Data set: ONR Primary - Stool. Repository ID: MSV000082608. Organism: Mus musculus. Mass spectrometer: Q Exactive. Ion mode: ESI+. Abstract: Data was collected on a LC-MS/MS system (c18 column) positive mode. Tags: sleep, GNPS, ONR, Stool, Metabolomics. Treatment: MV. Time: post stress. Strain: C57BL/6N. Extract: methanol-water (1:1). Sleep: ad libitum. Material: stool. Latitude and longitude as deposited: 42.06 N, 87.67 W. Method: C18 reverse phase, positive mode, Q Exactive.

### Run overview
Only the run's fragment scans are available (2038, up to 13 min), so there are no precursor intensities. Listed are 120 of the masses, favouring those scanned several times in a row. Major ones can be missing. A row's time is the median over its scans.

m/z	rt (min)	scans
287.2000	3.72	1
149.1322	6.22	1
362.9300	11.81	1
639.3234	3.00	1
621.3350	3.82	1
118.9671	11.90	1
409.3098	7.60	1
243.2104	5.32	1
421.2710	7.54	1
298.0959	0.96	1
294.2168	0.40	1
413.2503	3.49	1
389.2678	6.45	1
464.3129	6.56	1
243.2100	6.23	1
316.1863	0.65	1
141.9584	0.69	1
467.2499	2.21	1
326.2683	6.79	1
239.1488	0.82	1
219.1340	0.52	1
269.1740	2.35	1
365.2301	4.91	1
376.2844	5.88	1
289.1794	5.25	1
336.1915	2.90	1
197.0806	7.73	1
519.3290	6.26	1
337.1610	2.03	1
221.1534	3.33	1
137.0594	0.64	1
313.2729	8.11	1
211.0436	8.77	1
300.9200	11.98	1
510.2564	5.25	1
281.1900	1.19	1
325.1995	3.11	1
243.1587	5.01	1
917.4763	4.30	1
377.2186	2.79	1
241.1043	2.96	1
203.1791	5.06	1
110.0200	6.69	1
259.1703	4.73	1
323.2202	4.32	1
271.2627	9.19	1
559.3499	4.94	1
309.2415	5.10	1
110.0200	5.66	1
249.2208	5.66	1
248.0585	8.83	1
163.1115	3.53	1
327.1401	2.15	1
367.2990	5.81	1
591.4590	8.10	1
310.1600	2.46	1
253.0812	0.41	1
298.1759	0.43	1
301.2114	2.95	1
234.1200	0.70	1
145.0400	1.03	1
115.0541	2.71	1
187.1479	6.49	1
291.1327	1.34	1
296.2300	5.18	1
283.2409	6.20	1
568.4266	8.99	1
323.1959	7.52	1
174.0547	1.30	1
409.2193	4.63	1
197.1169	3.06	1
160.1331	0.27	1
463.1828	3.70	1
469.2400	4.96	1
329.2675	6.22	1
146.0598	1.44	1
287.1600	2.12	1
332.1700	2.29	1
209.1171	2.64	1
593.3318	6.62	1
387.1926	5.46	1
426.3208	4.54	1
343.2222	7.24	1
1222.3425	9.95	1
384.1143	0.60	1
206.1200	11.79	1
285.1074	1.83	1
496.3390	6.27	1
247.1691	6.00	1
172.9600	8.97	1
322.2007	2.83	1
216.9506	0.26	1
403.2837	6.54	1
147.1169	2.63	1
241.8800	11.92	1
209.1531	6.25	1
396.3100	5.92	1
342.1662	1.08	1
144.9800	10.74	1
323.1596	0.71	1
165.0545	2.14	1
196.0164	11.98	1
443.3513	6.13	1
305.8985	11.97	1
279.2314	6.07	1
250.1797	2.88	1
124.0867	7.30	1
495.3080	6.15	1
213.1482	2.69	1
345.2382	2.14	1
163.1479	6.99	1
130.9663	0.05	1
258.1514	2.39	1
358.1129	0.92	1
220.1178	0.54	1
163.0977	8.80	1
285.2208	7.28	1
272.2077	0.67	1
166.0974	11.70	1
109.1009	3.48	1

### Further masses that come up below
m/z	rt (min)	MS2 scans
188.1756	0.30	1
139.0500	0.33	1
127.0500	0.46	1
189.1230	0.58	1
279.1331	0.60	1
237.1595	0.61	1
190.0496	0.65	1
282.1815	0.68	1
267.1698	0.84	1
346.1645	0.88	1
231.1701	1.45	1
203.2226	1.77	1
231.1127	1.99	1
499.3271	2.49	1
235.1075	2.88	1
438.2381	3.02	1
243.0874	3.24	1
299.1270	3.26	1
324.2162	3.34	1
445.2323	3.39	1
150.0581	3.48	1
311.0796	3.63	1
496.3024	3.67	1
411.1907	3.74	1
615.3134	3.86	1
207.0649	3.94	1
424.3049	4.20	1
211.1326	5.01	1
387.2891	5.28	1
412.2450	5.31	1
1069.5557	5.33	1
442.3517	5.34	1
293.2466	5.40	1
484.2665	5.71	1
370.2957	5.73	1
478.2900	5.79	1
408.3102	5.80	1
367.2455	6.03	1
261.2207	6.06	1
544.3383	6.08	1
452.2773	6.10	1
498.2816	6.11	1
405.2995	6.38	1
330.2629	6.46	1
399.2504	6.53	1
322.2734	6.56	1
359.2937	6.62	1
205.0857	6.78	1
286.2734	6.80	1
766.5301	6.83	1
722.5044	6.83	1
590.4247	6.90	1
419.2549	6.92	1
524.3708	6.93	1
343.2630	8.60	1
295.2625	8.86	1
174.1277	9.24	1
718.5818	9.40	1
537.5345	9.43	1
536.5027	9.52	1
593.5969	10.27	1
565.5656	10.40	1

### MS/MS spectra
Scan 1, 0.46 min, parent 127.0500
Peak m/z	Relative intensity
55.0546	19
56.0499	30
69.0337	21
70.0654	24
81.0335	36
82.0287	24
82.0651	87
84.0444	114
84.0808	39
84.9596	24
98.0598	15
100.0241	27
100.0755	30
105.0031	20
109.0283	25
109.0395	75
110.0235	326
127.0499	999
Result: [M+H]+ of C5H6N2O2. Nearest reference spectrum Thymine, Cc1cnc(O)nc1O; the fit is partial, so an isomer is as likely.
Annotated peaks: 127.0499: C5H7N2O2+ precursor; 110.0235: C5H4NO2+ loss of NH3; 109.0395: C5H5N2O+ loss of H2O; 84.0444: C4H6NO+ loss of HNCO; 82.0287: C4H4NO+ loss of CH3NO; 56.0499: C3H6N+ loss of C2HNO2

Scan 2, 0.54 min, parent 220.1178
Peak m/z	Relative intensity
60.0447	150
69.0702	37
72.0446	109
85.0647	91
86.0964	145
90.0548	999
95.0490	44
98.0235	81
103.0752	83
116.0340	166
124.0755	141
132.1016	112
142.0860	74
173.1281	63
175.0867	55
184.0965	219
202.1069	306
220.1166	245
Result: pantothenic acid, C9H17NO5, [M+H]+, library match (level 2). SMILES CC(C)(CO)C(O)C(=O)NCCC(=O)O.
Annotated peaks: 220.1166: C9H18NO5+ precursor; 202.1069: C9H16NO4+ loss of H2O; 184.0965: C9H14NO3+ loss of 2 H2O; 142.0860: C7H12NO2+ loss of C2H6O3; 124.0755: C7H10NO+; 116.0340: C4H6NO3+ from *C(=O)NCCC(=O)O; 103.0752: C5H11O2+ from *C(O)C(C)(C)CO; 98.0235: C4H4NO2+; 95.0490: C6H7O+; 90.0548: C3H8NO2+; 86.0964: C5H12N+; 85.0647: C5H9O+; 72.0446: C3H6NO+; 69.0702: C5H9+

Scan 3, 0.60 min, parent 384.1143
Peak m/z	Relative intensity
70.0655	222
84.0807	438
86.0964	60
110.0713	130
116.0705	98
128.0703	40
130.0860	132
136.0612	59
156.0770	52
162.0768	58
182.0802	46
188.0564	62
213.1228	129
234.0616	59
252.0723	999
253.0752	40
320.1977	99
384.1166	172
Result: Best structure, with high confidence: S-N6-succinyladenosine, O=C(O)CC(Nc1ncnc2c1ncn2C1OC(CO)C(O)C1O)C(=O)O (C14H17N5O8, [M+H]+). Confidence 0.90. Likely class: Purine nucleosides.
Annotated peaks: 384.1166: C14H18N5O8+ precursor; 252.0723: C9H10N5O4+ from *n1cnc2c(NC(CC(=O)O)C(=O)O)ncnc21; 188.0564: C8H6N5O+; 182.0802: C9H12NO3+; 156.0770: C6H10N3O2+; 130.0860: C6H12NO2+; 128.0703: C6H10NO2+; 116.0705: C5H10NO2+; 110.0713: C5H8N3+; 86.0964: C5H12N+; 84.0807: C5H10N+; 70.0655: C4H8N+
Ranked candidates for C14H17N5O8 [M+H]+: S-N6-succinyladenosine, O=C(O)CC(Nc1ncnc2c1ncn2C1OC(CO)C(O)C1O)C(=O)O (90%); other (10%)

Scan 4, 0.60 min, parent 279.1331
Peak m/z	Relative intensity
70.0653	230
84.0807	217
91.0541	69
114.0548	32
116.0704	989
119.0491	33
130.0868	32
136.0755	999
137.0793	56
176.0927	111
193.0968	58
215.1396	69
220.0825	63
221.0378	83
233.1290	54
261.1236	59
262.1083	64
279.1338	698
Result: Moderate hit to tyrosyl-proline, NC(Cc1ccc(O)cc1)C(=O)N1CCCC1C(=O)O; C14H18N2O4 as [M+H]+. The formula is firmer than the structure.
Annotated peaks: 279.1338: C14H19N2O4+ precursor; 136.0755: C8H10NO+; 119.0491: C8H7O+; 116.0704: C5H10NO2+; 114.0548: C5H8NO2+; 91.0541: C7H7+; 84.0807: C5H10N+; 70.0653: C4H8N+

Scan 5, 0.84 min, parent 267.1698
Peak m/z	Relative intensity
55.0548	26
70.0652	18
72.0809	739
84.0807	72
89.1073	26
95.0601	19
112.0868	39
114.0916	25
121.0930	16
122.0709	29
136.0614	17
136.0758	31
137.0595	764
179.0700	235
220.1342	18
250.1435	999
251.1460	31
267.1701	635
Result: [M+H]+ of C14H22N2O3, probably COc1cc(CCC(=O)NCCCCN)ccc1O. Confidence 0.77. Likely class: Phenols.
Annotated peaks: 267.1701: C14H23N2O3+ precursor; 250.1435: C14H20NO3+ loss of NH3; 179.0700: C10H11O3+ from *C(=O)CCc1ccc(O)c(OC)c1; 137.0595: C8H9O2+ from *Cc1ccc(O)c(OC)c1; 84.0807: C5H10N+; 72.0809: C4H10N+ from *CCCCN
Ranked candidates for C14H22N2O3 [M+H]+: COc1cc(CCC(=O)NCCCCN)ccc1O (77%); other (23%)

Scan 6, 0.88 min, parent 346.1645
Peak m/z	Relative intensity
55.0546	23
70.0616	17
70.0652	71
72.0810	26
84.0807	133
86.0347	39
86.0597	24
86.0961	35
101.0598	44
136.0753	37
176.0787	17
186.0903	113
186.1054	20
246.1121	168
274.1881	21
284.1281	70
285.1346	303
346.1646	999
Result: [M+H]+ of C19H23NO5; best candidate, uncertain: COc1cccc(OC)c1OCCNCC1COc2ccccc2O1. A better scan would help confirm this. Confidence 0.53.
Annotated peaks: 346.1646: C19H24NO5+ precursor; 285.1346: C17H19NO3+•; 284.1281: C17H18NO3+ loss of C2H6O2; 246.1121: C14H16NO3+; 186.0903: C12H12NO+; 136.0753: C8H10NO+; 101.0598: C5H9O2+; 86.0961: C5H12N+; 86.0597: C4H8NO+; 84.0807: C5H10N+; 72.0810: C4H10N+; 70.0652: C4H8N+; 55.0546: C4H7+
Ranked candidates for C19H23NO5 [M+H]+: COc1cccc(OC)c1OCCNCC1COc2ccccc2O1 (53%); other (47%)

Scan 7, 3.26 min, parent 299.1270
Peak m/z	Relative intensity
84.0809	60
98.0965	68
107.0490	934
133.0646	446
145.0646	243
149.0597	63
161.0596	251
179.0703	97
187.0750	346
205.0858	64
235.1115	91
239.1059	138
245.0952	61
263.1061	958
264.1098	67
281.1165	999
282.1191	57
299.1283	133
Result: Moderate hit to Enterolactone, C(c1cccc(O)c1)C1COC(=O)C1Cc1cccc(O)c1; C18H18O4 as [M+H]+. The formula is firmer than the structure.
Annotated peaks: 299.1283: C18H19O4+ precursor; 281.1165: C18H17O3+ loss of H2O; 263.1061: C18H15O2+ loss of 2 H2O; 239.1059: C16H15O2+ loss of C2H4O2; 235.1115: C17H15O+ loss of CH2O2 + H2O; 205.0858: C12H13O3+ loss of C6H6O; 187.0750: C12H11O2+; 179.0703: C10H11O3+; 161.0596: C10H9O2+; 149.0597: C9H9O2+; 145.0646: C10H9O+; 133.0646: C9H9O+; 107.0490: C7H7O+

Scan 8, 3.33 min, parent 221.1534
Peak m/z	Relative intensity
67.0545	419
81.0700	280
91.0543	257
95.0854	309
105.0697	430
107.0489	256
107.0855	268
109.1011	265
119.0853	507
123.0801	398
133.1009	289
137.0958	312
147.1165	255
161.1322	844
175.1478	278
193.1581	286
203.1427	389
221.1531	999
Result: A weak lead: FA 14:3;O, C14H22O3, [M+H-H2O]+. Confidence 0.55.
Annotated peaks: 221.1531: C14H21O2+ precursor; 203.1427: C14H19O+ loss of H2O; 193.1581: C13H21O+ loss of CO; 175.1478: C13H19+ loss of CH2O2; 161.1322: C12H17+ loss of C2H4O2; 147.1165: C11H15+ loss of C3H6O2; 137.0958: C9H13O+ loss of C5H8O; 133.1009: C10H13+ loss of C4H8O2; 123.0801: C8H11O+ loss of C6H10O; 119.0853: C9H11+; 109.1011: C8H13+; 107.0855: C8H11+; 107.0489: C7H7O+; 105.0697: C8H9+; 95.0854: C7H11+; 91.0543: C7H7+; 81.0700: C6H9+; 67.0545: C5H7+

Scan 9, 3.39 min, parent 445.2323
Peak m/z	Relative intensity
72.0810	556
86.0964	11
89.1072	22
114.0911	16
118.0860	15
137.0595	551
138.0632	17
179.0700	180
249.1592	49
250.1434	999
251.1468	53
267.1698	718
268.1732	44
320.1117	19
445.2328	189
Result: [M+H]+ of C24H32N2O6; best candidate, uncertain: JBIR-94, COc1cc(CCC(=O)NCCCCNC(=O)CCc2ccc(O)c(OC)c2)ccc1O. Confidence 0.70. Likely class: Phenols.
Annotated peaks: 445.2328: C24H33N2O6+ precursor; 267.1698: C14H23N2O3+; 250.1434: C14H20NO3+; 249.1592: C14H21N2O2+; 179.0700: C10H11O3+; 137.0595: C8H9O2+; 72.0810: C4H10N+
Ranked candidates for C24H32N2O6 [M+H]+: JBIR-94, COc1cc(CCC(=O)NCCCCNC(=O)CCc2ccc(O)c(OC)c2)ccc1O (70%); other (30%)

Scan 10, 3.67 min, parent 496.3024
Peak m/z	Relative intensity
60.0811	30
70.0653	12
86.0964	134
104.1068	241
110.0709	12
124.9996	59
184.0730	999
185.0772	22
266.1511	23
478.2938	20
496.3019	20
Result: Lipid PC 15:0 (C23H46NO8P, [M+H]+); chains and positions are not fixed. Confidence 0.95.
Annotated peaks: 496.3019: C23H47NO8P+ precursor; 184.0730: C5H15NO4P+; 124.9996: C2H6O4P+; 104.1068: C5H14NO+; 86.0964: C5H12N+

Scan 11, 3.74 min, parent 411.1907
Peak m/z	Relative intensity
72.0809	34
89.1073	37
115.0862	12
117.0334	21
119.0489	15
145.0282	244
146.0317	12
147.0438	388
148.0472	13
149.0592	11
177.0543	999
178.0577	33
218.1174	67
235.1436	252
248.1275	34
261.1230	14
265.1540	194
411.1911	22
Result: [M+H]+ of C23H26N2O5, probably COc1cc(C=CC(=O)NCCCCNC(=O)C=Cc2ccc(O)cc2)ccc1O. Confidence 0.71. Likely class: Cinnamic acids and derivatives.
Annotated peaks: 411.1911: C23H27N2O5+ precursor; 265.1540: C14H21N2O3+; 235.1436: C13H19N2O2+ from *NCCCCNC(=O)C=Cc1ccc(O)cc1; 218.1174: C13H16NO2+ from *CCCCNC(=O)C=Cc1ccc(O)cc1; 177.0543: C10H9O3+ feruloyl acylium; 147.0438: C9H7O2+ coumaroyl acylium; 145.0282: C9H5O2+
Ranked candidates for C23H26N2O5 [M+H]+: COc1cc(C=CC(=O)NCCCCNC(=O)C=Cc2ccc(O)cc2)ccc1O (71%); Coumaroyl feruloylputrescine, COc1cc(C=CC(=O)N(CCCCN)C(=O)C=Cc2ccc(O)cc2)ccc1O (4%); other (25%)

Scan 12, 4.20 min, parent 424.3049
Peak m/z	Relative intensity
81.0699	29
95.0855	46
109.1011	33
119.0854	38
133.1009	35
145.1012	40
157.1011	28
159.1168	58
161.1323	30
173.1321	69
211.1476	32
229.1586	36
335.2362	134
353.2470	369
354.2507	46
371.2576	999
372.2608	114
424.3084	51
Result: Formula C24H38O5, ion [M+NH4]+. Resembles 3-Dehydrocholic acid (C1(O)CC2C(C(O)CC3CC(=O)CCC32C)C2CCC(C(C)CCC(=O)O)C12C) but not peak for peak; possibly an isomer. (Lipids and lipid-like molecules > Steroids and steroid derivatives).
Annotated peaks: 424.3084: C24H42NO5+ precursor; 371.2576: C24H35O3+ loss of 2 H2O + NH3; 353.2470: C24H33O2+; 335.2362: C24H31O+; 211.1476: C16H19+; 173.1321: C13H17+; 159.1168: C12H15+; 157.1011: C12H13+; 145.1012: C11H13+; 133.1009: C10H13+; 119.0854: C9H11+; 95.0855: C7H11+; 81.0699: C6H9+

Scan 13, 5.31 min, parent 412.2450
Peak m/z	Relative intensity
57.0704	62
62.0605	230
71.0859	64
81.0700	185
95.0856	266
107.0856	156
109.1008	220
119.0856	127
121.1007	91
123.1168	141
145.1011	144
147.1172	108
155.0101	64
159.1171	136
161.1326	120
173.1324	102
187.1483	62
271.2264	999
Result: Lipid: LPE 13:0 (C18H38NO7P, [M+H]+).
Annotated peaks: 271.2264: C16H31O3+; 187.1483: C14H19+; 173.1324: C13H17+; 161.1326: C12H17+; 159.1171: C12H15+; 155.0101: C3H8O5P+; 147.1172: C11H15+; 145.1011: C11H13+; 123.1168: C9H15+; 121.1007: C9H13+; 119.0856: C9H11+; 109.1008: C8H13+; 107.0856: C8H11+; 95.0856: C7H11+; 81.0700: C6H9+; 71.0859: C5H11+; 62.0605: C2H8NO+; 57.0704: C4H9+

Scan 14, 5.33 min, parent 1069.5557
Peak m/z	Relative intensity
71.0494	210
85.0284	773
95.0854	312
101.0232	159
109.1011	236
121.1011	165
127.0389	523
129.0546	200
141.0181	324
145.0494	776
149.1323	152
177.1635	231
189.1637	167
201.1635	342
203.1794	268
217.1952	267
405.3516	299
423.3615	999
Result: [M+H]+ of C54H84O21; probably Soyasaponin bg, CC1=C(O)C(=O)CC(OC2CC(C)(C)CC3C4=CCC5C6(C)CCC(OC7OC(C(=O)O)C(O)C(O)C7OC7OC(CO)C(O)C(O)C7OC7OC(C)C(O)C(O)C7O)C(C)(CO)C6CCC5(C)C4(C)CCC23C)O1 or a near isomer. Confidence 0.90.
Annotated peaks: 423.3615: C30H47O+; 405.3516: C30H45+; 217.1952: C16H25+; 203.1794: C15H23+; 201.1635: C15H21+; 189.1637: C14H21+; 177.1635: C13H21+; 149.1323: C11H17+; 145.0494: C6H9O4+; 141.0181: C6H5O4+; 129.0546: C6H9O3+; 127.0389: C6H7O3+; 121.1011: C9H13+; 109.1011: C8H13+; 101.0232: C4H5O3+; 95.0854: C7H11+; 85.0284: C4H5O2+; 71.0494: C4H7O+
Ranked candidates: Soyasaponin bg, CC1=C(O)C(=O)CC(OC2CC(C)(C)CC3C4=CCC5C6(C)CCC(OC7OC(C(=O)O)C(O)C(O)C7OC7OC(CO)C(O)C(O)C7OC7OC(C)C(O)C(O)C7O)C(C)(CO)C6CCC5(C)C4(C)CCC23C)O1 as [M+H]+ (21%); Primulic acid, CC1OC(OC2C(OC3CCC4(C)C(CCC5(C)C4CC=C4C6CC(C)(C)CCC6(CO)C(O)CC45C)C3(C)C)OC(C(=O)O)C(OC3OC(COC4OC(CO)C(O)C(O)C4O)C(O)C(O)C3O)C2O)C(O)C(O)C1O as [M+H-2H2O]+ (3%); other (76%)

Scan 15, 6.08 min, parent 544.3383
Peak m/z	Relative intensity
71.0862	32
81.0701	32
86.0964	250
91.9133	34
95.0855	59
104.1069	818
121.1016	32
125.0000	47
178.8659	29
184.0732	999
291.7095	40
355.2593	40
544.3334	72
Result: Lipid: LPC 20:4 (C28H50NO7P, [M+H]+).
Annotated peaks: 544.3334: C28H51NO7P+ precursor; 355.2593: C17H40O5P+; 184.0732: C5H15NO4P+; 125.0000: C2H6O4P+; 104.1069: C5H14NO+; 95.0855: C7H11+; 86.0964: C5H12N+

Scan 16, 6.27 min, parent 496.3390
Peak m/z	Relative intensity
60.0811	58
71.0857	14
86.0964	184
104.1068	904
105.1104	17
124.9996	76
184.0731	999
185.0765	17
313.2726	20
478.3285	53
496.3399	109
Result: Lipid: LPC 16:0 (C24H50NO7P, [M+H]+). The spectrum gives chain length, not branching or attachment site.
Annotated peaks: 496.3399: C24H51NO7P+ precursor; 478.3285: C24H49NO6P+ loss of H2O; 184.0731: C5H15NO4P+; 124.9996: C2H6O4P+; 104.1068: C5H14NO+; 86.0964: C5H12N+; 60.0811: C3H10N+

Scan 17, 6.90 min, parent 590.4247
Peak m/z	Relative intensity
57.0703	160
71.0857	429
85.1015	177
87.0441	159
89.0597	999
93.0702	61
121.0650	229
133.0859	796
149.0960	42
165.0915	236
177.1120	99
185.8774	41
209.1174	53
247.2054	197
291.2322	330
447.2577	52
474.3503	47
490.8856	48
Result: [M+NH4]+ of C31H56O9; a weak lead is CCCCCCCCCc1ccc(OCCOCCOCCOCCOCCOCCOCCOCCO)cc1 or something close to it. Confidence 0.53. Likely class: Phenol ethers.
Annotated peaks: 447.2577: C22H39O9+; 291.2322: C19H31O2+; 247.2054: C17H27O+; 209.1174: C12H17O3+; 165.0915: C10H13O2+; 149.0960: C10H13O+; 121.0650: C8H9O+; 93.0702: C7H9+; 87.0441: C4H7O2+; 85.1015: C6H13+; 71.0857: C5H11+; 57.0703: C4H9+
Ranked candidates for C31H56O9 [M+NH4]+: CCCCCCCCCc1ccc(OCCOCCOCCOCCOCCOCCOCCOCCO)cc1 (42%); CCCCCCC(C)(C)c1ccc(OCCOCCOCCOCCOCCOCCOCCOCCO)cc1 (7%); CCC(C)CCC(CC)c1ccc(OCCOCCOCCOCCOCCOCCOCCOCCO)cc1 (3%); other (48%)

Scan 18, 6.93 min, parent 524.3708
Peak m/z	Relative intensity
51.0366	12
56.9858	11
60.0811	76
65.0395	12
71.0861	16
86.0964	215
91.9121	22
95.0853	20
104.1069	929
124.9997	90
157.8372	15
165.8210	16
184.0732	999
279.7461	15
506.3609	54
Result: LPC 18:0, C26H54NO7P, [M+H]+; lysophosphatidylcholine by its class-specific fragments.
Annotated peaks: 506.3609: C26H53NO6P+ loss of H2O; 184.0732: C5H15NO4P+; 124.9997: C2H6O4P+; 104.1069: C5H14NO+; 86.0964: C5H12N+; 60.0811: C3H10N+

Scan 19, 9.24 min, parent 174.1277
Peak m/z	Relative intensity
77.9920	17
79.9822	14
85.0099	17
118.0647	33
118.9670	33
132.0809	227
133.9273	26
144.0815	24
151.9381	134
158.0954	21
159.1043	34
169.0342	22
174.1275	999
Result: [M+H]+ of C12H15N, probably 2,2,4-Trimethyl-1,2-dihydroquinoline, CC1=CC(C)(C)Nc2ccccc21. Confidence 0.78.
Annotated peaks: 174.1275: C12H16N+ precursor; 159.1043: C11H13N+•; 158.0954: C11H12N+ loss of CH4; 144.0815: C10H10N+ loss of C2H6; 132.0809: C9H10N+ loss of C3H6; 118.0647: C8H8N+ loss of C4H8
Ranked candidates for C12H15N [M+H]+: 2,2,4-Trimethyl-1,2-dihydroquinoline, CC1=CC(C)(C)Nc2ccccc21 (78%); other (22%)

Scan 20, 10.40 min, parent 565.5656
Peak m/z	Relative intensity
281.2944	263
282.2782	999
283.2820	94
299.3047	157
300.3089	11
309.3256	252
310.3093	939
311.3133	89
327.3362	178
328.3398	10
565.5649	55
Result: [M+H]+ of C36H72N2O2; probably N-[2-(hexadecanoylamino)ethyl]octadecanamide, CCCCCCCCCCCCCCCCCC(=O)NCCNC(=O)CCCCCCCCCCCCCCC or a near isomer. Confidence 0.73. Likely class: Fatty Acyls.
Annotated peaks: 565.5649: C36H73N2O2+ precursor; 327.3362: C20H43N2O+; 310.3093: C20H40NO+; 309.3256: C20H41N2+; 299.3047: C18H39N2O+; 282.2782: C18H36NO+; 281.2944: C18H37N2+

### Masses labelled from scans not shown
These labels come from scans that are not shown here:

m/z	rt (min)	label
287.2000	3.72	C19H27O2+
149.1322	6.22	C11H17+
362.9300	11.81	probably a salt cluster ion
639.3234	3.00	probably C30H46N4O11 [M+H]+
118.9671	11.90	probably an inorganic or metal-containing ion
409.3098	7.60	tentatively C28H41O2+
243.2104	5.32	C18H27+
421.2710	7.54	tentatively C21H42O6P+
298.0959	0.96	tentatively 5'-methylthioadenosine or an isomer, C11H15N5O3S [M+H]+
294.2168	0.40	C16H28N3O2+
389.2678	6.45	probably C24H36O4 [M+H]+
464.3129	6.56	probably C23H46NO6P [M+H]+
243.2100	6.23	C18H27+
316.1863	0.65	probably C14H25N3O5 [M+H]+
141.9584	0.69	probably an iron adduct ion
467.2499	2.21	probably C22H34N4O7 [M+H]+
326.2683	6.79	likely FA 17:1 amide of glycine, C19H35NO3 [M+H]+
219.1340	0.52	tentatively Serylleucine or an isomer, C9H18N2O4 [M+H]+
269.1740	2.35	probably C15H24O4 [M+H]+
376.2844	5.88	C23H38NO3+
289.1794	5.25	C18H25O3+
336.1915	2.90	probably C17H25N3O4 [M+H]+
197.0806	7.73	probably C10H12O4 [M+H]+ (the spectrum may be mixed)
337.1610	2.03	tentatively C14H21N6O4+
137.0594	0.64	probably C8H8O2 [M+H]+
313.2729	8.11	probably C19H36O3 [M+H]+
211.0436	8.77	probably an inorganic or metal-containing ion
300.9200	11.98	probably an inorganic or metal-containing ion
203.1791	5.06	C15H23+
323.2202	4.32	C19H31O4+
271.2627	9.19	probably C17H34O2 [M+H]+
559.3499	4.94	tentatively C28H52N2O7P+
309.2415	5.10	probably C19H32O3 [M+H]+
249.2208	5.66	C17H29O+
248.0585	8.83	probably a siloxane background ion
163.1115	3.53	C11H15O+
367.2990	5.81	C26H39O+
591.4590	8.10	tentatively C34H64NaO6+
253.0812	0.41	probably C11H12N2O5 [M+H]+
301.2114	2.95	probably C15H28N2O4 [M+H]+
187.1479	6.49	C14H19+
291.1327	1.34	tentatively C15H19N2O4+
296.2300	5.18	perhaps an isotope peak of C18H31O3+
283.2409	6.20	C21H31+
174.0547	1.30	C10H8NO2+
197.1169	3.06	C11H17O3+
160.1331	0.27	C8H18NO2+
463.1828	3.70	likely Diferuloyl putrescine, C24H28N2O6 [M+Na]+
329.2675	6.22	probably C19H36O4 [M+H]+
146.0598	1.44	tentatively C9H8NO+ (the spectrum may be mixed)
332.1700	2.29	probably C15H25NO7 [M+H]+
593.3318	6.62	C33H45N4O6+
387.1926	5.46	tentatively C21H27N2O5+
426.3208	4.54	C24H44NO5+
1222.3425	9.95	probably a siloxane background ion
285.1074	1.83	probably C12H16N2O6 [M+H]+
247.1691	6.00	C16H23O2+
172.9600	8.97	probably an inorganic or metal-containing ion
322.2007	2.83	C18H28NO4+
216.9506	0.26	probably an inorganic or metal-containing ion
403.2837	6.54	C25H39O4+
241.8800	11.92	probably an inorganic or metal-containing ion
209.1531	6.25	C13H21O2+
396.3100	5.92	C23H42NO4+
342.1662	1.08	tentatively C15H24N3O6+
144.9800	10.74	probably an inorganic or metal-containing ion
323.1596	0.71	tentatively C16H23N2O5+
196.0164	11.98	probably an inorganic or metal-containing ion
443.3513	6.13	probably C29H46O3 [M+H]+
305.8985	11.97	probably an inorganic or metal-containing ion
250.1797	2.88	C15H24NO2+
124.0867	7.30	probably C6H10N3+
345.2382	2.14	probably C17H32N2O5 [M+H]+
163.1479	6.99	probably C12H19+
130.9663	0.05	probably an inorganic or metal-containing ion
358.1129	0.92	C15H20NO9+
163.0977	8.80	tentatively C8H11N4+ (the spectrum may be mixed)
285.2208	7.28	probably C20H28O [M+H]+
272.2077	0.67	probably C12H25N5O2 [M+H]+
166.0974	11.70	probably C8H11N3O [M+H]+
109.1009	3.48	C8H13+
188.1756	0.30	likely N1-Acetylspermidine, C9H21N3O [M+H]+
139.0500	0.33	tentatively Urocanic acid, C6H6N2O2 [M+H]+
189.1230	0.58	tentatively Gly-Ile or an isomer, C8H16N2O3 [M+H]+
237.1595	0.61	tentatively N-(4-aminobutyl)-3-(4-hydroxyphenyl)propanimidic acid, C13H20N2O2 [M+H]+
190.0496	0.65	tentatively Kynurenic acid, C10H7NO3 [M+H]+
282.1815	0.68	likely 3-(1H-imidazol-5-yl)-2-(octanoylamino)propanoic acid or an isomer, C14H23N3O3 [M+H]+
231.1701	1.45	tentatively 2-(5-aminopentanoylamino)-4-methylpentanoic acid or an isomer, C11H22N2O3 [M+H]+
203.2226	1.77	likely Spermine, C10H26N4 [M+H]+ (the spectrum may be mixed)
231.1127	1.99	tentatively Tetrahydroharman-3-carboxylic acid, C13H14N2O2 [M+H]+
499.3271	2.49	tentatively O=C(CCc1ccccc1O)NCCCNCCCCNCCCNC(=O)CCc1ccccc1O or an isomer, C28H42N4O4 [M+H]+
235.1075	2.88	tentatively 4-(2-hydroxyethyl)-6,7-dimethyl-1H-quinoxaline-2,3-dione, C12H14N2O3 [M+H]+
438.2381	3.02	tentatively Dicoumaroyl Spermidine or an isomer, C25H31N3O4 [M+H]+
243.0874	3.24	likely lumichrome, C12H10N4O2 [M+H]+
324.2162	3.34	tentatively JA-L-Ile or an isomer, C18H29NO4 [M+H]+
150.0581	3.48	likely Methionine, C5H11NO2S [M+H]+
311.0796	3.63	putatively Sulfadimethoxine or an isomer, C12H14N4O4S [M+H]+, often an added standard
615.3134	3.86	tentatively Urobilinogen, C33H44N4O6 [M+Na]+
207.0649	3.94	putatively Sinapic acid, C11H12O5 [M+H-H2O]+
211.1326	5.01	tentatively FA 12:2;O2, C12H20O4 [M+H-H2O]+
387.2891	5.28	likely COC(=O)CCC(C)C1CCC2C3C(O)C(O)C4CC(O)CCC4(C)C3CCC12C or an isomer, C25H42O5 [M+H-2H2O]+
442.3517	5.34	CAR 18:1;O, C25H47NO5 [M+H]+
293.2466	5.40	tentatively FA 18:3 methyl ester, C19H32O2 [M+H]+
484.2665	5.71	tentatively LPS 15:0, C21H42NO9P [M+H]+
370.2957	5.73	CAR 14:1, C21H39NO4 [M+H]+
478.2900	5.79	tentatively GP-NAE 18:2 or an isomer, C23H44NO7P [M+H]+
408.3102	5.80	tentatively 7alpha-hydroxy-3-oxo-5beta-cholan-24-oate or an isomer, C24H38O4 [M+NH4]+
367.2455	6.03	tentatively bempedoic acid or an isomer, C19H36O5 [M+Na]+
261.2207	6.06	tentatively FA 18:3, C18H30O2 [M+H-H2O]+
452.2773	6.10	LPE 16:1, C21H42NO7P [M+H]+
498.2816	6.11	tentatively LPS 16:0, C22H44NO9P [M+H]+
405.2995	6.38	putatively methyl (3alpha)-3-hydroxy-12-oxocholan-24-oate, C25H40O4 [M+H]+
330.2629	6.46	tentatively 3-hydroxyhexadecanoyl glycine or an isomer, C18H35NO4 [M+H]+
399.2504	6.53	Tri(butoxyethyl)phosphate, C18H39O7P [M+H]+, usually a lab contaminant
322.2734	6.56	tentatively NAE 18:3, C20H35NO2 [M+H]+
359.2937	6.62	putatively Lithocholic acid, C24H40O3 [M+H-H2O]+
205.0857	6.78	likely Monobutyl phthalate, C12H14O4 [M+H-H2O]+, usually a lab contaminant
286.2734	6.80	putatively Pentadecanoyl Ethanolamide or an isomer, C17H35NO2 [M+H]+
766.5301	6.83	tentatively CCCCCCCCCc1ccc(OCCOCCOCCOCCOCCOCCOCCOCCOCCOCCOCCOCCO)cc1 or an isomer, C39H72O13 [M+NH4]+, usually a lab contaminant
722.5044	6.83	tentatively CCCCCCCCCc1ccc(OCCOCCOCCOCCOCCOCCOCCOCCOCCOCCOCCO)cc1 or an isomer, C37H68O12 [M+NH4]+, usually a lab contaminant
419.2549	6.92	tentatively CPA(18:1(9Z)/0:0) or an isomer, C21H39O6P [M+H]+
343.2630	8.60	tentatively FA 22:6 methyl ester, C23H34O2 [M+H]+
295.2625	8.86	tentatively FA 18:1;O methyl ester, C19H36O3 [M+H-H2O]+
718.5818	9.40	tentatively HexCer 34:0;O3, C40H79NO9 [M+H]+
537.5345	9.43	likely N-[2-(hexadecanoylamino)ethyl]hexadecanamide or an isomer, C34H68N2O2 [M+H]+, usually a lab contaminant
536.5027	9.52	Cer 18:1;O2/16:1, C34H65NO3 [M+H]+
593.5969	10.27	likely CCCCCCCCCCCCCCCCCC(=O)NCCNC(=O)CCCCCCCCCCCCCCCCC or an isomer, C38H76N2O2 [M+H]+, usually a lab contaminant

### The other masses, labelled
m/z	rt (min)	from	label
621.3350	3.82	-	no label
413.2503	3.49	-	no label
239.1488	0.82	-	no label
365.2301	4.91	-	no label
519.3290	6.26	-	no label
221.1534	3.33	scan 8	tentatively FA 14:3;O, C14H22O3 [M+H-H2O]+
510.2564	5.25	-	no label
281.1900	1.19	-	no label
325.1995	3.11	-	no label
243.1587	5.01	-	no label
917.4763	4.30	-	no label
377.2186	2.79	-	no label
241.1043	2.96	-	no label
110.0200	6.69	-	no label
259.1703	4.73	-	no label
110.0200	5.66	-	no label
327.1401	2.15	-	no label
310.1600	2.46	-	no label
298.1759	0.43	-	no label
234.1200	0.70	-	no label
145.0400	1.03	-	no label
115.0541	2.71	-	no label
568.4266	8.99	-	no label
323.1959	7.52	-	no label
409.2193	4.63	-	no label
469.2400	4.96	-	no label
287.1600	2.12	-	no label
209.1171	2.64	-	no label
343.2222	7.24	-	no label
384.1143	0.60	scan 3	S-N6-succinyladenosine, C14H17N5O8 [M+H]+
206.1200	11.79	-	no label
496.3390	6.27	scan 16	LPC 16:0, C24H50NO7P [M+H]+
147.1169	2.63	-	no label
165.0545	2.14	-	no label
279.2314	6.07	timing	probably [M+H]+ of the molecule that gives 261.2207 (tentatively FA 18:3)
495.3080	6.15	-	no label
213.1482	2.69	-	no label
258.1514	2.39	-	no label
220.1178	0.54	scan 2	putatively pantothenic acid, C9H17NO5 [M+H]+
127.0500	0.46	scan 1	tentatively Thymine or an isomer, C5H6N2O2 [M+H]+
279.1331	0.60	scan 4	tentatively tyrosyl-proline or an isomer, C14H18N2O4 [M+H]+
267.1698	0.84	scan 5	likely COc1cc(CCC(=O)NCCCCN)ccc1O, C14H22N2O3 [M+H]+
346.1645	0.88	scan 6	tentatively COc1cccc(OC)c1OCCNCC1COc2ccccc2O1, C19H23NO5 [M+H]+
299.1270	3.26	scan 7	tentatively Enterolactone or an isomer, C18H18O4 [M+H]+
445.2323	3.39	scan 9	tentatively JBIR-94, C24H32N2O6 [M+H]+
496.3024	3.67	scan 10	PC 15:0, C23H46NO8P [M+H]+
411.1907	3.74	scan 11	likely COc1cc(C=CC(=O)NCCCCNC(=O)C=Cc2ccc(O)cc2)ccc1O, C23H26N2O5 [M+H]+
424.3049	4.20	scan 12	tentatively 3-Dehydrocholic acid or an isomer, C24H38O5 [M+NH4]+
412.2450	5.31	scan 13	LPE 13:0, C18H38NO7P [M+H]+
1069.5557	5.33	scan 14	likely Soyasaponin bg or an isomer, C54H84O21 [M+H]+
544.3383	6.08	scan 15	LPC 20:4, C28H50NO7P [M+H]+
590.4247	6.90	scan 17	tentatively CCCCCCCCCc1ccc(OCCOCCOCCOCCOCCOCCOCCOCCO)cc1 or an isomer, C31H56O9 [M+NH4]+, usually a lab contaminant
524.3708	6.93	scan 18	LPC 18:0, C26H54NO7P [M+H]+
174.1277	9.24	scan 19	likely 2,2,4-Trimethyl-1,2-dihydroquinoline, C12H15N [M+H]+, usually a lab contaminant
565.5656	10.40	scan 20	likely N-[2-(hexadecanoylamino)ethyl]octadecanamide or an isomer, C36H72N2O2 [M+H]+, usually a lab contaminant

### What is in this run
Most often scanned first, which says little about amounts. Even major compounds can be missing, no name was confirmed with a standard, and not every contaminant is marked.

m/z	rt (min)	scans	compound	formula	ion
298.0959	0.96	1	tentatively 5'-methylthioadenosine or an isomer	C11H15N5O3S	[M+H]+
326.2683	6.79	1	likely FA 17:1 amide of glycine	C19H35NO3	[M+H]+
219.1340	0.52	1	tentatively Serylleucine or an isomer	C9H18N2O4	[M+H]+
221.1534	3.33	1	tentatively FA 14:3;O	C14H22O3	[M+H-H2O]+
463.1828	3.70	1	likely Diferuloyl putrescine	C24H28N2O6	[M+Na]+
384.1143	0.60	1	S-N6-succinyladenosine	C14H17N5O8	[M+H]+
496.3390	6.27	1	LPC 16:0	C24H50NO7P	[M+H]+
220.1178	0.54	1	putatively pantothenic acid	C9H17NO5	[M+H]+
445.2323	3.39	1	tentatively JBIR-94	C24H32N2O6	[M+H]+
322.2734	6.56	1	tentatively NAE 18:3	C20H35NO2	[M+H]+
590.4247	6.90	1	tentatively CCCCCCCCCc1ccc(OCCOCCOCCOCCOCCOCCOCCOCCO)cc1 or an isomer, usually a lab contaminant	C31H56O9	[M+NH4]+
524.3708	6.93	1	LPC 18:0	C26H54NO7P	[M+H]+
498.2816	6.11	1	tentatively LPS 16:0	C22H44NO9P	[M+H]+
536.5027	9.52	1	Cer 18:1;O2/16:1	C34H65NO3	[M+H]+
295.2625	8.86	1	tentatively FA 18:1;O methyl ester	C19H36O3	[M+H-H2O]+
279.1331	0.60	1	tentatively tyrosyl-proline or an isomer	C14H18N2O4	[M+H]+
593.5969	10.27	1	likely CCCCCCCCCCCCCCCCCC(=O)NCCNC(=O)CCCCCCCCCCCCCCCCC or an isomer, usually a lab contaminant	C38H76N2O2	[M+H]+
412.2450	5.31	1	LPE 13:0	C18H38NO7P	[M+H]+
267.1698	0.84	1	likely COc1cc(CCC(=O)NCCCCN)ccc1O	C14H22N2O3	[M+H]+
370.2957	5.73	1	CAR 14:1	C21H39NO4	[M+H]+
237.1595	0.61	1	tentatively N-(4-aminobutyl)-3-(4-hydroxyphenyl)propanimidic acid	C13H20N2O2	[M+H]+
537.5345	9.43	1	likely N-[2-(hexadecanoylamino)ethyl]hexadecanamide or an isomer, usually a lab contaminant	C34H68N2O2	[M+H]+
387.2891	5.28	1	likely COC(=O)CCC(C)C1CCC2C3C(O)C(O)C4CC(O)CCC4(C)C3CCC12C or an isomer	C25H42O5	[M+H-2H2O]+
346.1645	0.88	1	tentatively COc1cccc(OC)c1OCCNCC1COc2ccccc2O1	C19H23NO5	[M+H]+
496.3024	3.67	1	PC 15:0	C23H46NO8P	[M+H]+
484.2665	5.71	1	tentatively LPS 15:0	C21H42NO9P	[M+H]+
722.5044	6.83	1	tentatively CCCCCCCCCc1ccc(OCCOCCOCCOCCOCCOCCOCCOCCOCCOCCOCCO)cc1 or an isomer, usually a lab contaminant	C37H68O12	[M+NH4]+
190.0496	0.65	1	tentatively Kynurenic acid	C10H7NO3	[M+H]+
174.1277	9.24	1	likely 2,2,4-Trimethyl-1,2-dihydroquinoline, usually a lab contaminant	C12H15N	[M+H]+
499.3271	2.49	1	tentatively O=C(CCc1ccccc1O)NCCCNCCCCNCCCNC(=O)CCc1ccccc1O or an isomer	C28H42N4O4	[M+H]+
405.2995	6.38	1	putatively methyl (3alpha)-3-hydroxy-12-oxocholan-24-oate	C25H40O4	[M+H]+
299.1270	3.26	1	tentatively Enterolactone or an isomer	C18H18O4	[M+H]+
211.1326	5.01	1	tentatively FA 12:2;O2	C12H20O4	[M+H-H2O]+
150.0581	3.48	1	likely Methionine	C5H11NO2S	[M+H]+
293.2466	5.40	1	tentatively FA 18:3 methyl ester	C19H32O2	[M+H]+
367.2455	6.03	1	tentatively bempedoic acid or an isomer	C19H36O5	[M+Na]+
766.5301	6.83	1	tentatively CCCCCCCCCc1ccc(OCCOCCOCCOCCOCCOCCOCCOCCOCCOCCOCCOCCO)cc1 or an isomer, usually a lab contaminant	C39H72O13	[M+NH4]+
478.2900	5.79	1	tentatively GP-NAE 18:2 or an isomer	C23H44NO7P	[M+H]+
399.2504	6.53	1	Tri(butoxyethyl)phosphate, usually a lab contaminant	C18H39O7P	[M+H]+
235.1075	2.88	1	tentatively 4-(2-hydroxyethyl)-6,7-dimethyl-1H-quinoxaline-2,3-dione	C12H14N2O3	[M+H]+
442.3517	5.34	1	CAR 18:1;O	C25H47NO5	[M+H]+
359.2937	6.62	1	putatively Lithocholic acid	C24H40O3	[M+H-H2O]+
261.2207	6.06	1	tentatively FA 18:3	C18H30O2	[M+H-H2O]+
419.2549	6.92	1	tentatively CPA(18:1(9Z)/0:0) or an isomer	C21H39O6P	[M+H]+
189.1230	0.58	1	tentatively Gly-Ile or an isomer	C8H16N2O3	[M+H]+
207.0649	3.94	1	putatively Sinapic acid	C11H12O5	[M+H-H2O]+
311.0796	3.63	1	putatively Sulfadimethoxine or an isomer, often an added standard	C12H14N4O4S	[M+H]+
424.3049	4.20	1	tentatively 3-Dehydrocholic acid or an isomer	C24H38O5	[M+NH4]+
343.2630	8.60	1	tentatively FA 22:6 methyl ester	C23H34O2	[M+H]+
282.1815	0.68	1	likely 3-(1H-imidazol-5-yl)-2-(octanoylamino)propanoic acid or an isomer	C14H23N3O3	[M+H]+
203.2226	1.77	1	likely Spermine (the spectrum may be mixed)	C10H26N4	[M+H]+
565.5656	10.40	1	likely N-[2-(hexadecanoylamino)ethyl]octadecanamide or an isomer, usually a lab contaminant	C36H72N2O2	[M+H]+
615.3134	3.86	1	tentatively Urobilinogen	C33H44N4O6	[M+Na]+
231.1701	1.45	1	tentatively 2-(5-aminopentanoylamino)-4-methylpentanoic acid or an isomer	C11H22N2O3	[M+H]+
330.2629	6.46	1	tentatively 3-hydroxyhexadecanoyl glycine or an isomer	C18H35NO4	[M+H]+
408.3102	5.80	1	tentatively 7alpha-hydroxy-3-oxo-5beta-cholan-24-oate or an isomer	C24H38O4	[M+NH4]+
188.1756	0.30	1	likely N1-Acetylspermidine	C9H21N3O	[M+H]+
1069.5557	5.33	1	likely Soyasaponin bg or an isomer	C54H84O21	[M+H]+
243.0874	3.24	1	likely lumichrome	C12H10N4O2	[M+H]+
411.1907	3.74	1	likely COc1cc(C=CC(=O)NCCCCNC(=O)C=Cc2ccc(O)cc2)ccc1O	C23H26N2O5	[M+H]+
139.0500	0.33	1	tentatively Urocanic acid	C6H6N2O2	[M+H]+
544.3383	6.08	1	LPC 20:4	C28H50NO7P	[M+H]+
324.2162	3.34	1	tentatively JA-L-Ile or an isomer	C18H29NO4	[M+H]+
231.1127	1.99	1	tentatively Tetrahydroharman-3-carboxylic acid	C13H14N2O2	[M+H]+
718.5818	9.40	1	tentatively HexCer 34:0;O3	C40H79NO9	[M+H]+
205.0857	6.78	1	likely Monobutyl phthalate, usually a lab contaminant	C12H14O4	[M+H-H2O]+
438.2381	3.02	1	tentatively Dicoumaroyl Spermidine or an isomer	C25H31N3O4	[M+H]+
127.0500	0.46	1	tentatively Thymine or an isomer	C5H6N2O2	[M+H]+
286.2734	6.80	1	putatively Pentadecanoyl Ethanolamide or an isomer	C17H35NO2	[M+H]+
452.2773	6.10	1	LPE 16:1	C21H42NO7P	[M+H]+